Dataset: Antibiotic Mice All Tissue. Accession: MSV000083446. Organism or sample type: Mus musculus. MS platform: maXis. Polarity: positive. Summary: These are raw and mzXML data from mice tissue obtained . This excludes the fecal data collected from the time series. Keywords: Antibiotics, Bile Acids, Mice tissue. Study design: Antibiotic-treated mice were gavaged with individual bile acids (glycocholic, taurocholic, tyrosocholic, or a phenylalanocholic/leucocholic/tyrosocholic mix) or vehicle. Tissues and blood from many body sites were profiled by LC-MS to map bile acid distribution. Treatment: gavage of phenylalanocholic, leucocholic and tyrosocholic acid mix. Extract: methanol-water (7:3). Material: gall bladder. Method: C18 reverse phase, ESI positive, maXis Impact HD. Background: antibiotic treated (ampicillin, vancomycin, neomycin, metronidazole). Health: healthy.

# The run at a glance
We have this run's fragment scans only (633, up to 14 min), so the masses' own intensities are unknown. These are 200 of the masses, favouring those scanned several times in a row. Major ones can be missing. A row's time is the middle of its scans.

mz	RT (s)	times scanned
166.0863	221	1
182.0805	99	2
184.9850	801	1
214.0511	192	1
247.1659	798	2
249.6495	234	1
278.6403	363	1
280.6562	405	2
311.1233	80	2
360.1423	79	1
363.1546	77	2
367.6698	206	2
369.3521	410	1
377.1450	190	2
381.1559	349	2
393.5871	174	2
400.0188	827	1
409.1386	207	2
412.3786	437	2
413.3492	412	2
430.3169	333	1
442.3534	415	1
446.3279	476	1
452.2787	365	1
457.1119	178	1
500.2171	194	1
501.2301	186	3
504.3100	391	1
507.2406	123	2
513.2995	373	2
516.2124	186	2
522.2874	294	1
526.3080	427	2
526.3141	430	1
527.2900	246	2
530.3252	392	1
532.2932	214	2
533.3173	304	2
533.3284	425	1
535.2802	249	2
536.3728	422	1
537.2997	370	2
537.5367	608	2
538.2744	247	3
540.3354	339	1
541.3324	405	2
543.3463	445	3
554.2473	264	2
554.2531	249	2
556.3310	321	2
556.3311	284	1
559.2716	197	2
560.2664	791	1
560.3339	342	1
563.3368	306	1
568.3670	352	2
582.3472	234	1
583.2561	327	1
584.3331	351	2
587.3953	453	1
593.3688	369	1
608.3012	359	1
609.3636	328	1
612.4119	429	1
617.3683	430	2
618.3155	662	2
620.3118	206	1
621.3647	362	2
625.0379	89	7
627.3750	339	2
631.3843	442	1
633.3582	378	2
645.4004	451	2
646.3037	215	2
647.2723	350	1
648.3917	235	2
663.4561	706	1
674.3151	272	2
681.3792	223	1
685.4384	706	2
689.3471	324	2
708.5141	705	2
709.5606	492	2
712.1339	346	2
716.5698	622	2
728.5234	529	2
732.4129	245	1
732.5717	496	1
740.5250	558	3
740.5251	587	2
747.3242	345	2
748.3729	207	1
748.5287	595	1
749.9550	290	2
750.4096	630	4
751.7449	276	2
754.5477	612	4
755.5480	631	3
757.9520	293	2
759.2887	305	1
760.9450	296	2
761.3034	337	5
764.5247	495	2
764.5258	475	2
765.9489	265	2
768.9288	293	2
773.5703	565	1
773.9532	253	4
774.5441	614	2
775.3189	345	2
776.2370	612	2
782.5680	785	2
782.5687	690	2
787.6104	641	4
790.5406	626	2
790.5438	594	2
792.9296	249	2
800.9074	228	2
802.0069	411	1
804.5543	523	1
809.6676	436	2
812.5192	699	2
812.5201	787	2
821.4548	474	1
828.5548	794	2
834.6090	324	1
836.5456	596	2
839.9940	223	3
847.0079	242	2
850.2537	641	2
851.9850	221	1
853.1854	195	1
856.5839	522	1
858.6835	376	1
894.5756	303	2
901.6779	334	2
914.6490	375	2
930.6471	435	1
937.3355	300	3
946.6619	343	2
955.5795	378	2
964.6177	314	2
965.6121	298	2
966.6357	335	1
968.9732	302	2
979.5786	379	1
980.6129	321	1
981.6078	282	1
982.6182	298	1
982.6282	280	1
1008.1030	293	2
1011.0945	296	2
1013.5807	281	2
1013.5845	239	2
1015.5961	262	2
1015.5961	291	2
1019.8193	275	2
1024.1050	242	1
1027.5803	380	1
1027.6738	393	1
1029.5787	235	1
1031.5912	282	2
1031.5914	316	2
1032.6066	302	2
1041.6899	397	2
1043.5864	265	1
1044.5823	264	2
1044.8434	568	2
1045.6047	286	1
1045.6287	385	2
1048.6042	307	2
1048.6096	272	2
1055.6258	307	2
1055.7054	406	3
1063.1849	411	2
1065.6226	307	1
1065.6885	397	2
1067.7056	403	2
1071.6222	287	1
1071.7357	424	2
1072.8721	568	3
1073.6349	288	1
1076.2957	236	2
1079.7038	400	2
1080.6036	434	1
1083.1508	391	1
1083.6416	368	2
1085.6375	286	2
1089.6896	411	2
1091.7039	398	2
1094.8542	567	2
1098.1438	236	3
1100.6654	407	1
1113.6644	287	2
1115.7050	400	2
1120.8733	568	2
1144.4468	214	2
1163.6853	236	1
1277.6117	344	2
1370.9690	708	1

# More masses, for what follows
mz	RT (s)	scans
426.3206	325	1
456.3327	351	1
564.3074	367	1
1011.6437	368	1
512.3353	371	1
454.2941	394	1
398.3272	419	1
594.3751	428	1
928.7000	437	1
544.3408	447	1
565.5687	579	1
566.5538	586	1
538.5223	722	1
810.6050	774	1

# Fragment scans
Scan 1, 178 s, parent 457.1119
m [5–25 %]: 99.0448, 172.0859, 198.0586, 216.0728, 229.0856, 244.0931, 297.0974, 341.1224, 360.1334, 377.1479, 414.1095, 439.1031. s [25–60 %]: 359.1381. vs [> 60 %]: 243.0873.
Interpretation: Likely flavin mononucleotide, Cc1cc2nc3c(O)nc(=O)nc-3n(CC(O)C(O)C(O)COP(=O)(O)O)c2cc1C (C17H21N4O9P, [M+H]+). Likely class: Pteridines and derivatives.
Ranked candidates for C17H21N4O9P [M+H]+:
- flavin mononucleotide, Cc1cc2nc3c(O)nc(=O)nc-3n(CC(O)C(O)C(O)COP(=O)(O)O)c2cc1C: 0.80
- Cc1cc2nc3c(=O)[nH]c(=O)nc-3n(CC(O)C(OP(=O)(O)O)C(O)CO)c2cc1C: 0.03
- not listed: 0.17
Fragment ions:
- 439.1031 C17H20N4O8P+ (loss of H2O)
- 377.1479 C17H21N4O6+ (loss of HPO3)
- 172.0859 C10H10N3+
- 99.0448 C5H7O2+

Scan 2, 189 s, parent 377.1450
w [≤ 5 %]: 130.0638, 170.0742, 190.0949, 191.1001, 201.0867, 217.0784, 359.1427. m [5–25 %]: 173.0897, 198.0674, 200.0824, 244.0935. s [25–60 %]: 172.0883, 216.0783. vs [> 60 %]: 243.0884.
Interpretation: C17H20N4O6, [M+H]+: Riboflavin or an isomer (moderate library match). Cc1cc2nc3c(=O)[nH]c(=O)nc-3n(CC(O)C(O)C(O)CO)c2cc1C.
Fragment ions:
- 200.0824 C11H10N3O+ (loss of C6H11NO5)

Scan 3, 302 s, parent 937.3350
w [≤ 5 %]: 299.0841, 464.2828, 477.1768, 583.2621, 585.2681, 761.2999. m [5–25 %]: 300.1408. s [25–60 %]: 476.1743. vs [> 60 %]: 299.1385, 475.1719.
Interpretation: Tentatively Bilirubin diglucuronide, C=CC1=C(C)C(=Cc2[nH]c(Cc3[nH]c(C=C4NC(=O)C(C)=C4C=C)c(C)c3CCC(=O)OC3OC(C(=O)O)C(O)C(O)C3O)c(CCC(=O)OC3OC(C(=O)O)C(O)C(O)C3O)c2C)NC1=O or a related isomer (C45H52N4O18, [M+H]+). Likely class: Tetrapyrroles and derivatives.
Ranked candidates for C45H52N4O18 [M+H]+:
- Bilirubin diglucuronide, C=CC1=C(C)C(=Cc2[nH]c(Cc3[nH]c(C=C4NC(=O)C(C)=C4C=C)c(C)c3CCC(=O)OC3OC(C(=O)O)C(O)C(O)C3O)c(CCC(=O)OC3OC(C(=O)O)C(O)C(O)C3O)c2C)NC1=O: 0.30
- C=CC1=C(C)C(OC(=O)C2OC(O)C(O)C(O)C2O)=NC1=Cc1[nH]c(Cc2[nH]c(C=C3N=C(OC(=O)C4OC(O)C(O)C(O)C4O)C(C=C)=C3C)c(C)c2CCC(=O)O)c(CCC(=O)O)c1C: 0.04
- not listed: 0.66
Fragment ions:
- 299.1385 C17H19N2O3+

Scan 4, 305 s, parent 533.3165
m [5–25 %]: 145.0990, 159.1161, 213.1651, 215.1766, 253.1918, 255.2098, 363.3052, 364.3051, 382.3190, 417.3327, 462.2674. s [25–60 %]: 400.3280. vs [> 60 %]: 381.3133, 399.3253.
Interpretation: Level 2: C27H48O8S | [M+H]+ | OC1CCC2(C)C(C1)CC(O)C1C2CC(O)C2(C)C(C(C)CCCC(C)(O)COS(=O)(=O)O)CCC12.
Fragment ions:
- 399.3253 C24H47O2S+ (loss of C3H2O6)
- 363.3052 C24H43S+ (loss of C3H6O8)
- 255.2098 C19H27+
- 159.1161 C12H15+

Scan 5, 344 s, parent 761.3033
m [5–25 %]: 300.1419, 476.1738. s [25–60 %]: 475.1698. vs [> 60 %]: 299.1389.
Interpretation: Tentatively Bilirubin glucuronide, C=CC1=C(C)C(=Cc2[nH]c(Cc3[nH]c(C=C4NC(=O)C(C)=C4C=C)c(C)c3CCC(=O)O)c(CCC(=O)OC3OC(C(=O)O)C(O)C(O)C3O)c2C)NC1=O or a related isomer (C39H44N4O12, [M+H]+). Likely class: Tetrapyrroles and derivatives.
Ranked candidates for C39H44N4O12 [M+H]+:
- Bilirubin glucuronide, C=CC1=C(C)C(=Cc2[nH]c(Cc3[nH]c(C=C4NC(=O)C(C)=C4C=C)c(C)c3CCC(=O)O)c(CCC(=O)OC3OC(C(=O)O)C(O)C(O)C3O)c2C)NC1=O: 0.23
- mono(glucosyluronic acid)bilirubin, C=CC1=C(C)C(=Cc2[nH]c(Cc3[nH]c(C=C4NC(=O)C(C)=C4C=C)c(C)c3CCC(=O)OC3OC(C(=O)O)C(O)C(O)C3O)c(CCC(=O)O)c2C)NC1=O: 0.21
- C=CC1=C(C)C(=Cc2[nH]c(Cc3[nH]c(C=C4NC(=O)C(C)=C4C=C)c(C)c3CCC(=O)O)c(CCC(=O)OC3C(O)C(O)OC(C(=O)O)C3O)c2C)NC1=O: 0.03
- C=CC1=C(C)C(=Cc2[nH]c(Cc3[nH]c(C=C4NC(=O)C(C)=C4C=C)c(C)c3CCC(=O)O)c(CCC(=O)OC3C(O)OC(C(=O)O)C(O)C3O)c2C)NC1=O: 0.03
- not listed: 0.50
Fragment ions:
- 299.1389 C17H19N2O3+

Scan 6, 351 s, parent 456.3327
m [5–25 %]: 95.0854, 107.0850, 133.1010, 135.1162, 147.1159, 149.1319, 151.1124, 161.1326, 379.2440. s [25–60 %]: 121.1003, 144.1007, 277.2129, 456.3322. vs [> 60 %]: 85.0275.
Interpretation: CAR 18:2;O2, C25H45NO6, [M+H]+; acylcarnitine by its class-specific fragments.
Fragment ions:
- 456.3322 precursor
- 379.2440 C22H35O5+
- 161.1326 C12H17+
- 151.1124 C10H15O+
- 149.1319 C11H17+
- 147.1159 C11H15+
- 144.1007 C7H14NO2+
- 135.1162 C10H15+
- 133.1010 C10H13+
- 121.1003 C9H13+
- 107.0850 C8H11+
- 95.0854 C7H11+
- 85.0275 C4H5O2+

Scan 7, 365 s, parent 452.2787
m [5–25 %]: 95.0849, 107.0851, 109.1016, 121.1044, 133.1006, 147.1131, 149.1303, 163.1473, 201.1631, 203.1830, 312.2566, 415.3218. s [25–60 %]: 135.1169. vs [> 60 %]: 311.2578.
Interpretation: LPE 16:1, C21H42NO7P, [M+H]+; lysophosphatidylethanolamine by its class-specific fragments.
Fragment ions:
- 311.2578 C19H35O3+ (loss of C2H8NO4P)
- 201.1631 C15H21+
- 163.1473 C12H19+
- 135.1169 C10H15+
- 133.1006 C10H13+
- 109.1016 C8H13+
- 107.0851 C8H11+
- 95.0849 C7H11+

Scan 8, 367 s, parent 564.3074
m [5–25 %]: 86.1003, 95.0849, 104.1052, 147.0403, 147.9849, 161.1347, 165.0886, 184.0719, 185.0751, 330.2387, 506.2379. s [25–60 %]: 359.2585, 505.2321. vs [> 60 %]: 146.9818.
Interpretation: A weak lead: LPC 20:5, C28H48NO7P, [M+Na]+.
Fragment ions:
- 505.2321 C25H39NaO7P+ (loss of C3H9N)
- 359.2585 C23H35O3+
- 330.2387 C19H33NNaO2+
- 165.0886 C8H14NaO2+
- 147.0403 C7H8NaO2+
- 146.9818 C2H5NaO4P+
- 95.0849 C7H11+

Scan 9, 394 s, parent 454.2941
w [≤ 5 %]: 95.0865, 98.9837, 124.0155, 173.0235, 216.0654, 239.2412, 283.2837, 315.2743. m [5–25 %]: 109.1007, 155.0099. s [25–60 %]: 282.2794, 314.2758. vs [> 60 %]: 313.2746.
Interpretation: lysophosphatidylethanolamine; LPE 16:0; C21H44NO7P; [M+H]+.
Fragment ions:
- 313.2746 C19H37O3+ (loss of C2H8NO4P)
- 282.2794 C18H36NO+ (loss of C3H9O6P)
- 155.0099 C3H8O5P+
- 109.1007 C8H13+

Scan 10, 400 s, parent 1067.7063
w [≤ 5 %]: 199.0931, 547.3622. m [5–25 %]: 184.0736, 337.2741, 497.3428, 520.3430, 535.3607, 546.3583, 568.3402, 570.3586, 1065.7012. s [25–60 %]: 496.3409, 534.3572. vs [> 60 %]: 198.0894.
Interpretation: A weak lead: LPC 19:2, C27H52NO7P, [2M+H]+. This ion alone may not settle the call.
Fragment ions:
- 184.0736 C5H15NO4P+

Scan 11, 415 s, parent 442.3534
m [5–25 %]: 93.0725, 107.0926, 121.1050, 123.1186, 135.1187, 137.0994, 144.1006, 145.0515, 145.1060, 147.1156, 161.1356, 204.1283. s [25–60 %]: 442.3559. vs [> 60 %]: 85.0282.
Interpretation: Level 3: CAR 18:1;O | C25H47NO5 | [M+H]+.
Fragment ions:
- 442.3559 precursor
- 147.1156 C11H15+
- 144.1006 C7H14NO2+
- 85.0282 C4H5O2+

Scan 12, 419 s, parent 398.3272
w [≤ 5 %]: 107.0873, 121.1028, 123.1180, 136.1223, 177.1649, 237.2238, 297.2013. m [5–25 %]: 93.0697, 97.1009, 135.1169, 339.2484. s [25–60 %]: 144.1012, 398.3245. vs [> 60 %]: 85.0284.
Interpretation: [M+H]+ of CAR 16:1, C23H43NO4 (rule-based lipid annotation). Double-bond position and branching are not determined.
Fragment ions:
- 398.3245 precursor
- 144.1012 C7H14NO2+
- 135.1169 C10H15+
- 97.1009 C7H13+
- 93.0697 C7H9+
- 85.0284 C4H5O2+

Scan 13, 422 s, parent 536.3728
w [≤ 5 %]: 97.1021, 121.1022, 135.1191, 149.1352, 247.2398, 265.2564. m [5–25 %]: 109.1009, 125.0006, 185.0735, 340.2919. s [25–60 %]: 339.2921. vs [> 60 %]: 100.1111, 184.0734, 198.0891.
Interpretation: A weak lead: LPC 19:1, C27H54NO7P, [M+H]+.
Fragment ions:
- 247.2398 C18H31+
- 198.0891 C6H17NO4P+
- 184.0734 C5H15NO4P+
- 125.0006 C2H6O4P+
- 109.1009 C8H13+
- 100.1111 C6H14N+

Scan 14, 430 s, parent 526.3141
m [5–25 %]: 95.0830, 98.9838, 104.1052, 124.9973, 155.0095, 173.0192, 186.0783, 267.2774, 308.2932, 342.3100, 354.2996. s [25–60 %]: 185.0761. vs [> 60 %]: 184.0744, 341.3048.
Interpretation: A weak lead: LPS 18:0, C24H48NO9P, [M+H]+.
Fragment ions:
- 354.2996 C21H40NO3+ (loss of C3H9O6P)
- 341.3048 C21H41O3+ (loss of C3H8NO6P)
- 308.2932 C20H38NO+
- 173.0192 C3H10O6P+
- 155.0095 C3H8O5P+
- 98.9838 H4O4P+

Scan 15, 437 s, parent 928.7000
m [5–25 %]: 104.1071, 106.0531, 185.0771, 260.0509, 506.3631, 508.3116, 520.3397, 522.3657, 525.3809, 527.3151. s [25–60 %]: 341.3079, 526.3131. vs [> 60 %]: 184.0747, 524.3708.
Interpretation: Likely the lipid PS 46:2 (C52H98NO10P, [M+H]+).
Fragment ions:
- 526.3131 C24H49NO9P+
- 525.3809 C30H53O7+
- 524.3708 C26H55NO7P+
- 520.3397 C26H51NO7P+
- 184.0747 C12H10NO+
- 104.1071 C5H14NO+

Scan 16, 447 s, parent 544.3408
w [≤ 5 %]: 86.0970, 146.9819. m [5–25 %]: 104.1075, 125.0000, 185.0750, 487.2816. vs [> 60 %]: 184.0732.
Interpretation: Likely the lipid LPC 20:4 (C28H50NO7P, [M+H]+).
Fragment ions:
- 487.2816 C25H44O7P+ (loss of C3H7N)
- 184.0732 C5H15NO4P+
- 125.0000 C2H6O4P+
- 104.1075 C5H14NO+

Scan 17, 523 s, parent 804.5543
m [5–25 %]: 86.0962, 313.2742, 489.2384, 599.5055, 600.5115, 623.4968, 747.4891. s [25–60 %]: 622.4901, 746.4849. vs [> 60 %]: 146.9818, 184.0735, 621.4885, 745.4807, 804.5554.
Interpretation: A weak lead: PC 36:4, C44H80NO8P, [M+Na]+.
Fragment ions:
- 804.5554 precursor
- 745.4807 C41H71NaO8P+ (loss of C3H9N)
- 489.2384 C25H39NaO6P+
- 313.2742 C19H37O3+
- 146.9818 C2H5NaO4P+
- 86.0962 C5H12N+

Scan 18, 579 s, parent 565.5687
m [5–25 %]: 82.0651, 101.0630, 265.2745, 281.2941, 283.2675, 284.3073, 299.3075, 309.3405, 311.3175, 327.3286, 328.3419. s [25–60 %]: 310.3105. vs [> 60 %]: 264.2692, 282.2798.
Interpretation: Tentatively N-[2-(hexadecanoylamino)ethyl]octadecanamide, CCCCCCCCCCCCCCCCCC(=O)NCCNC(=O)CCCCCCCCCCCCCCC or a related isomer (C36H72N2O2, [M+H]+). This scan alone may not settle the call.
Fragment ions:
- 310.3105 C20H40NO+
- 299.3075 C18H39N2O+
- 282.2798 C18H36NO+
- 281.2941 C18H37N2+
- 264.2692 C18H34N+
- 82.0651 C5H8N+

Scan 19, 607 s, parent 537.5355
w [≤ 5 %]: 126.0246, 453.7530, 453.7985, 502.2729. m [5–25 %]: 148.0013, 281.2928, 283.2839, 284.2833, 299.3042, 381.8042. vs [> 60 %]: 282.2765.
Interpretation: Tentatively N-[2-(hexadecanoylamino)ethyl]hexadecanamide, CCCCCCCCCCCCCCCC(=O)NCCNC(=O)CCCCCCCCCCCCCCC or a related isomer (C34H68N2O2, [M+H]+). Likely class: Fatty Acyls.
Fragment ions:
- 299.3042 C18H39N2O+
- 282.2765 C18H36NO+
- 281.2928 C18H37N2+

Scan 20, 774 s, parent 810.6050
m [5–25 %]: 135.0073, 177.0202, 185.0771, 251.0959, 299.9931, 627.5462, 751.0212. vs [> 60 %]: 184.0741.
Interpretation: Fragments are those of a phosphatidylcholine. Mass fits PC 38:4, C46H84NO8P, as [M+H]+.

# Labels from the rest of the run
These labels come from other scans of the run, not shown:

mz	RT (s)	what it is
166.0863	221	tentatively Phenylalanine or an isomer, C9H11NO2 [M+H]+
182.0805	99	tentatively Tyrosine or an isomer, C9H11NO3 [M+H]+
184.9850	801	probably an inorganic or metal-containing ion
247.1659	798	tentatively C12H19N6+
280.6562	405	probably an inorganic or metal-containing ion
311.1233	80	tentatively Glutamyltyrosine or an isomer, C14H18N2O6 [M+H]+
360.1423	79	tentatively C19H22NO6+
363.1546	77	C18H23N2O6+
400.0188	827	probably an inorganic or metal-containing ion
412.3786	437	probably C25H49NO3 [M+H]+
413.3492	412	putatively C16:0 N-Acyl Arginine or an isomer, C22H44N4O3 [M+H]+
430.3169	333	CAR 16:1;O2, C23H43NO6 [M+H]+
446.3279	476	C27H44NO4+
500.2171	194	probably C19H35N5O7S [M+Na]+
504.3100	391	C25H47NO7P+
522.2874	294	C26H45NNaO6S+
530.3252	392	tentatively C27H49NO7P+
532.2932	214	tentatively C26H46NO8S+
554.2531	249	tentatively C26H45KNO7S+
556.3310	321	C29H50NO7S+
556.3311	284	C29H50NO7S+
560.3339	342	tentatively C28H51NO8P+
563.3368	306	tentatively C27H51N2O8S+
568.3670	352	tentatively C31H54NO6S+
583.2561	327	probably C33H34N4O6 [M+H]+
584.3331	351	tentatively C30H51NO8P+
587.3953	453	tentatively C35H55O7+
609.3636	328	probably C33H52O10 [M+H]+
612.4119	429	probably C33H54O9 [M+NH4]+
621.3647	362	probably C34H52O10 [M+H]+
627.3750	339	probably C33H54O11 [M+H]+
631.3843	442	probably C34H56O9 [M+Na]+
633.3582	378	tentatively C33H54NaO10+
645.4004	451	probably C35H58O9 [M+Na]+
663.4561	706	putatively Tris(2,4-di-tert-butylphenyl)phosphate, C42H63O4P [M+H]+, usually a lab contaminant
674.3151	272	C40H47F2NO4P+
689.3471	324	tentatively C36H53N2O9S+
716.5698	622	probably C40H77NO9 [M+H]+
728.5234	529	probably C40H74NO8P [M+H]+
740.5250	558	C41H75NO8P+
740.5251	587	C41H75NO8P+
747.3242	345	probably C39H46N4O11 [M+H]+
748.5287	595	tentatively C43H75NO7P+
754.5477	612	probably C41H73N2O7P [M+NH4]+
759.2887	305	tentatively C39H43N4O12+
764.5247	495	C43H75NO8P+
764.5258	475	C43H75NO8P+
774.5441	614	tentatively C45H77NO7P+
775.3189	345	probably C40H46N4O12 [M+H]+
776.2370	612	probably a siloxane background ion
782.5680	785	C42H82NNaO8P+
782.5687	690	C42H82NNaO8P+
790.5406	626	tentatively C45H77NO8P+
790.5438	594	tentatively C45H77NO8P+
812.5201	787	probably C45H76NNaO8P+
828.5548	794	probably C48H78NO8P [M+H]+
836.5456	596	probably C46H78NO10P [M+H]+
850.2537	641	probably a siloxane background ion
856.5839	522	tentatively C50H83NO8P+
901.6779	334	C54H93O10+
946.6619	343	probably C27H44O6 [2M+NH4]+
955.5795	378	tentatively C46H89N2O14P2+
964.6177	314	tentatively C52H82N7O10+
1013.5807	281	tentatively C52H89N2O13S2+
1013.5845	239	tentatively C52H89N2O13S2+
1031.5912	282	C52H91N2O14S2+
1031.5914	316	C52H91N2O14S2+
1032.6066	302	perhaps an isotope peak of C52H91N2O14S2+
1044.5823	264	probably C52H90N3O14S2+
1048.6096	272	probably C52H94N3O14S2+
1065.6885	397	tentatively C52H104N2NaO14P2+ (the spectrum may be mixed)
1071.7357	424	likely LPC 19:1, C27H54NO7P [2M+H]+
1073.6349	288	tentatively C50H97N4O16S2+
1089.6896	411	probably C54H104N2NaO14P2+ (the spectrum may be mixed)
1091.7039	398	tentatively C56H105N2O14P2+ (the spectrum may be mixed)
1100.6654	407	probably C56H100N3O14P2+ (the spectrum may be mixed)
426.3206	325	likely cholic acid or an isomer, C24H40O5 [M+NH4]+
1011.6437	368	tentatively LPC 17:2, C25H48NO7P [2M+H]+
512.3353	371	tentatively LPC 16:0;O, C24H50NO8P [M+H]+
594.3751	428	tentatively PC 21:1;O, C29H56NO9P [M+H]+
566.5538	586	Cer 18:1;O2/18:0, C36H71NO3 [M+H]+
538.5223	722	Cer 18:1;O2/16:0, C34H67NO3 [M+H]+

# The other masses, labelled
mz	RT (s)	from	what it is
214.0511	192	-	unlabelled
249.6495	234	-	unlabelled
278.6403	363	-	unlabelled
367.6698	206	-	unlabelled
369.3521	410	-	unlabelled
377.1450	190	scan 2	tentatively Riboflavin or an isomer, C17H20N4O6 [M+H]+
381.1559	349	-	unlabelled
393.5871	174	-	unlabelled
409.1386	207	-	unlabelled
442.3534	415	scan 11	CAR 18:1;O, C25H47NO5 [M+H]+
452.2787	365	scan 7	LPE 16:1, C21H42NO7P [M+H]+
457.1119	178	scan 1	likely flavin mononucleotide, C17H21N4O9P [M+H]+
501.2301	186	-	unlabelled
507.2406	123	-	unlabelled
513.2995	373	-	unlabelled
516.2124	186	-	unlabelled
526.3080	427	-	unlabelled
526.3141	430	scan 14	tentatively LPS 18:0, C24H48NO9P [M+H]+
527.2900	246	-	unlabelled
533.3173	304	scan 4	putatively CC(CCCC(C)(O)COS(=O)(=O)O)C1CCC2C3C(O)CC4CC(O)CCC4(C)C3CC(O)C12C, C27H48O8S [M+H]+
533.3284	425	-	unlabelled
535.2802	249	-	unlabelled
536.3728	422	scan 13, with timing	probably [M+H]+ of the molecule that gives 1071.7357 (likely LPC 19:1)
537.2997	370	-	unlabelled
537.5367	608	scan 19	tentatively N-[2-(hexadecanoylamino)ethyl]hexadecanamide or an isomer, C34H68N2O2 [M+H]+, usually a lab contaminant
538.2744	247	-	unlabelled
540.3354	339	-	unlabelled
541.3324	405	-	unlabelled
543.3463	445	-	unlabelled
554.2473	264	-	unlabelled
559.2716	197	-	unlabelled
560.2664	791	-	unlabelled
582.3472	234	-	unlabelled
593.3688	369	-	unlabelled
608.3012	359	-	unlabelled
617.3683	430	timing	probably [M+Na]+ of the molecule that gives 612.4119 (C33H54O9)
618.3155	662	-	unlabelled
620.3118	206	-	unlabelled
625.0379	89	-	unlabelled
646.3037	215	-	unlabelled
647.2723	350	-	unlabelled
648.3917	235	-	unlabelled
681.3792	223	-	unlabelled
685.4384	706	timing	probably [M+Na]+ of the molecule that gives 663.4561 (putatively Tris(2,4-di-tert-butylphenyl)phosphate), usually a lab contaminant
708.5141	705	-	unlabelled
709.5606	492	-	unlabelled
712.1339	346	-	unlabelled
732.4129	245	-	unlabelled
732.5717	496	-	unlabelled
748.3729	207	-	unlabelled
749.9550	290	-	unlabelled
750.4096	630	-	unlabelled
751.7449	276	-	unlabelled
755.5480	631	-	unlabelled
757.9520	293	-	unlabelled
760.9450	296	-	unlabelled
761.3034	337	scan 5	tentatively Bilirubin glucuronide or an isomer, C39H44N4O12 [M+H]+
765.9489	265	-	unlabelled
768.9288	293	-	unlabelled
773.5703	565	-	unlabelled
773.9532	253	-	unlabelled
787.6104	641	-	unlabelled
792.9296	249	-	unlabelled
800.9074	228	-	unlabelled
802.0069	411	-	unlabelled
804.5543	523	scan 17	tentatively PC 36:4, C44H80NO8P [M+Na]+
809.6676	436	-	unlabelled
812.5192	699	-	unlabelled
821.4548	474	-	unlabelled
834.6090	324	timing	probably [2M+NH4]+ of the molecule that gives 426.3206 (likely cholic acid or an isomer)
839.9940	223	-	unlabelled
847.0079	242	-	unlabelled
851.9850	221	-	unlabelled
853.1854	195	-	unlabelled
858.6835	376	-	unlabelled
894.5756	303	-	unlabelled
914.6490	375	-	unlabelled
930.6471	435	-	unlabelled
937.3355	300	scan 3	tentatively Bilirubin diglucuronide or an isomer, C45H52N4O18 [M+H]+
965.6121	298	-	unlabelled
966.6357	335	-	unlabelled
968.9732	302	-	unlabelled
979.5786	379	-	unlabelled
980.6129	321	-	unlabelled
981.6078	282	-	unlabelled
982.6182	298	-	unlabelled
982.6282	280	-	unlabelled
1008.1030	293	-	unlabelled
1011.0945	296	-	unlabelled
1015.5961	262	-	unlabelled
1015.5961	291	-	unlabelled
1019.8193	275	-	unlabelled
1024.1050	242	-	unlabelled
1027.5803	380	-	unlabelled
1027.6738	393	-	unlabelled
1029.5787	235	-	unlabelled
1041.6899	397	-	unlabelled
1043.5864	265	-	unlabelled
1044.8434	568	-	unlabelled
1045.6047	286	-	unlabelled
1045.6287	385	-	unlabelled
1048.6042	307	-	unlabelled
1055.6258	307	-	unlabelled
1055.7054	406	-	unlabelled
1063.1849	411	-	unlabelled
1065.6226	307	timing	probably [2M+H]+ of the molecule that gives 533.3173 (C27H48O8S)
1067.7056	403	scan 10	tentatively LPC 19:2, C27H52NO7P [2M+H]+
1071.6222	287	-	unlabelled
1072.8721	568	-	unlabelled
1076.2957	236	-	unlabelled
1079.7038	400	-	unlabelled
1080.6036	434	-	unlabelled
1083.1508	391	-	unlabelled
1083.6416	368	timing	probably [2M+H]+ of the molecule that gives 564.3074 (tentatively LPC 20:5)
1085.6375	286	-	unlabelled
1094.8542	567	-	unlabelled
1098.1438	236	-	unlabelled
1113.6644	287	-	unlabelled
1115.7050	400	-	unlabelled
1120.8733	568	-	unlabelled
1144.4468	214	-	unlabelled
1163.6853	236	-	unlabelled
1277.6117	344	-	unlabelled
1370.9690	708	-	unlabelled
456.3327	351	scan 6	CAR 18:2;O2, C25H45NO6 [M+H]+
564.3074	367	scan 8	tentatively LPC 20:5, C28H48NO7P [M+Na]+
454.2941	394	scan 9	LPE 16:0, C21H44NO7P [M+H]+
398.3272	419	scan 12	CAR 16:1, C23H43NO4 [M+H]+
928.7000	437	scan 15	likely PS 46:2, C52H98NO10P [M+H]+
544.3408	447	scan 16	likely LPC 20:4, C28H50NO7P [M+H]+
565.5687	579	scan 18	tentatively N-[2-(hexadecanoylamino)ethyl]octadecanamide or an isomer, C36H72N2O2 [M+H]+, usually a lab contaminant
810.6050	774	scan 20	PC 38:4, C46H84NO8P [M+H]+

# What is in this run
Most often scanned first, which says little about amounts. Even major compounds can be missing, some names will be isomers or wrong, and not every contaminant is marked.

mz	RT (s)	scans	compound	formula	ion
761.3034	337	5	tentatively Bilirubin glucuronide or an isomer	C39H44N4O12	[M+H]+
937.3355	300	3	tentatively Bilirubin diglucuronide or an isomer	C45H52N4O18	[M+H]+
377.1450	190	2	tentatively Riboflavin or an isomer	C17H20N4O6	[M+H]+
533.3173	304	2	putatively CC(CCCC(C)(O)COS(=O)(=O)O)C1CCC2C3C(O)CC4CC(O)CCC4(C)C3CC(O)C12C	C27H48O8S	[M+H]+
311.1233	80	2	tentatively Glutamyltyrosine or an isomer	C14H18N2O6	[M+H]+
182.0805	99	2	tentatively Tyrosine or an isomer	C9H11NO3	[M+H]+
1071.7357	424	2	likely LPC 19:1	C27H54NO7P	[2M+H]+
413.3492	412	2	putatively C16:0 N-Acyl Arginine or an isomer	C22H44N4O3	[M+H]+
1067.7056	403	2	tentatively LPC 19:2	C27H52NO7P	[2M+H]+
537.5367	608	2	tentatively N-[2-(hexadecanoylamino)ethyl]hexadecanamide or an isomer, usually a lab contaminant	C34H68N2O2	[M+H]+
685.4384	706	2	putatively Tris(2,4-di-tert-butylphenyl)phosphate, usually a lab contaminant	C42H63O4P	probably [M+Na]+
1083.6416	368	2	tentatively LPC 20:5	C28H48NO7P	probably [2M+H]+
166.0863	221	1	tentatively Phenylalanine or an isomer	C9H11NO2	[M+H]+
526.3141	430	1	tentatively LPS 18:0	C24H48NO9P	[M+H]+
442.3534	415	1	CAR 18:1;O	C25H47NO5	[M+H]+
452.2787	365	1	LPE 16:1	C21H42NO7P	[M+H]+
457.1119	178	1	likely flavin mononucleotide	C17H21N4O9P	[M+H]+
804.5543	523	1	tentatively PC 36:4	C44H80NO8P	[M+Na]+
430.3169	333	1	CAR 16:1;O2	C23H43NO6	[M+H]+
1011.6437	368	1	tentatively LPC 17:2	C25H48NO7P	[2M+H]+
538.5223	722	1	Cer 18:1;O2/16:0	C34H67NO3	[M+H]+
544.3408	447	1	likely LPC 20:4	C28H50NO7P	[M+H]+
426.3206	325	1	likely cholic acid or an isomer	C24H40O5	[M+NH4]+
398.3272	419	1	CAR 16:1	C23H43NO4	[M+H]+
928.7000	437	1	likely PS 46:2	C52H98NO10P	[M+H]+
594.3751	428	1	tentatively PC 21:1;O	C29H56NO9P	[M+H]+
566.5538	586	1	Cer 18:1;O2/18:0	C36H71NO3	[M+H]+
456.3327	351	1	CAR 18:2;O2	C25H45NO6	[M+H]+
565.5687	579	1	tentatively N-[2-(hexadecanoylamino)ethyl]octadecanamide or an isomer, usually a lab contaminant	C36H72N2O2	[M+H]+
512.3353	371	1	tentatively LPC 16:0;O	C24H50NO8P	[M+H]+
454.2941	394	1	LPE 16:0	C21H44NO7P	[M+H]+
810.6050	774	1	PC 38:4	C46H84NO8P	[M+H]+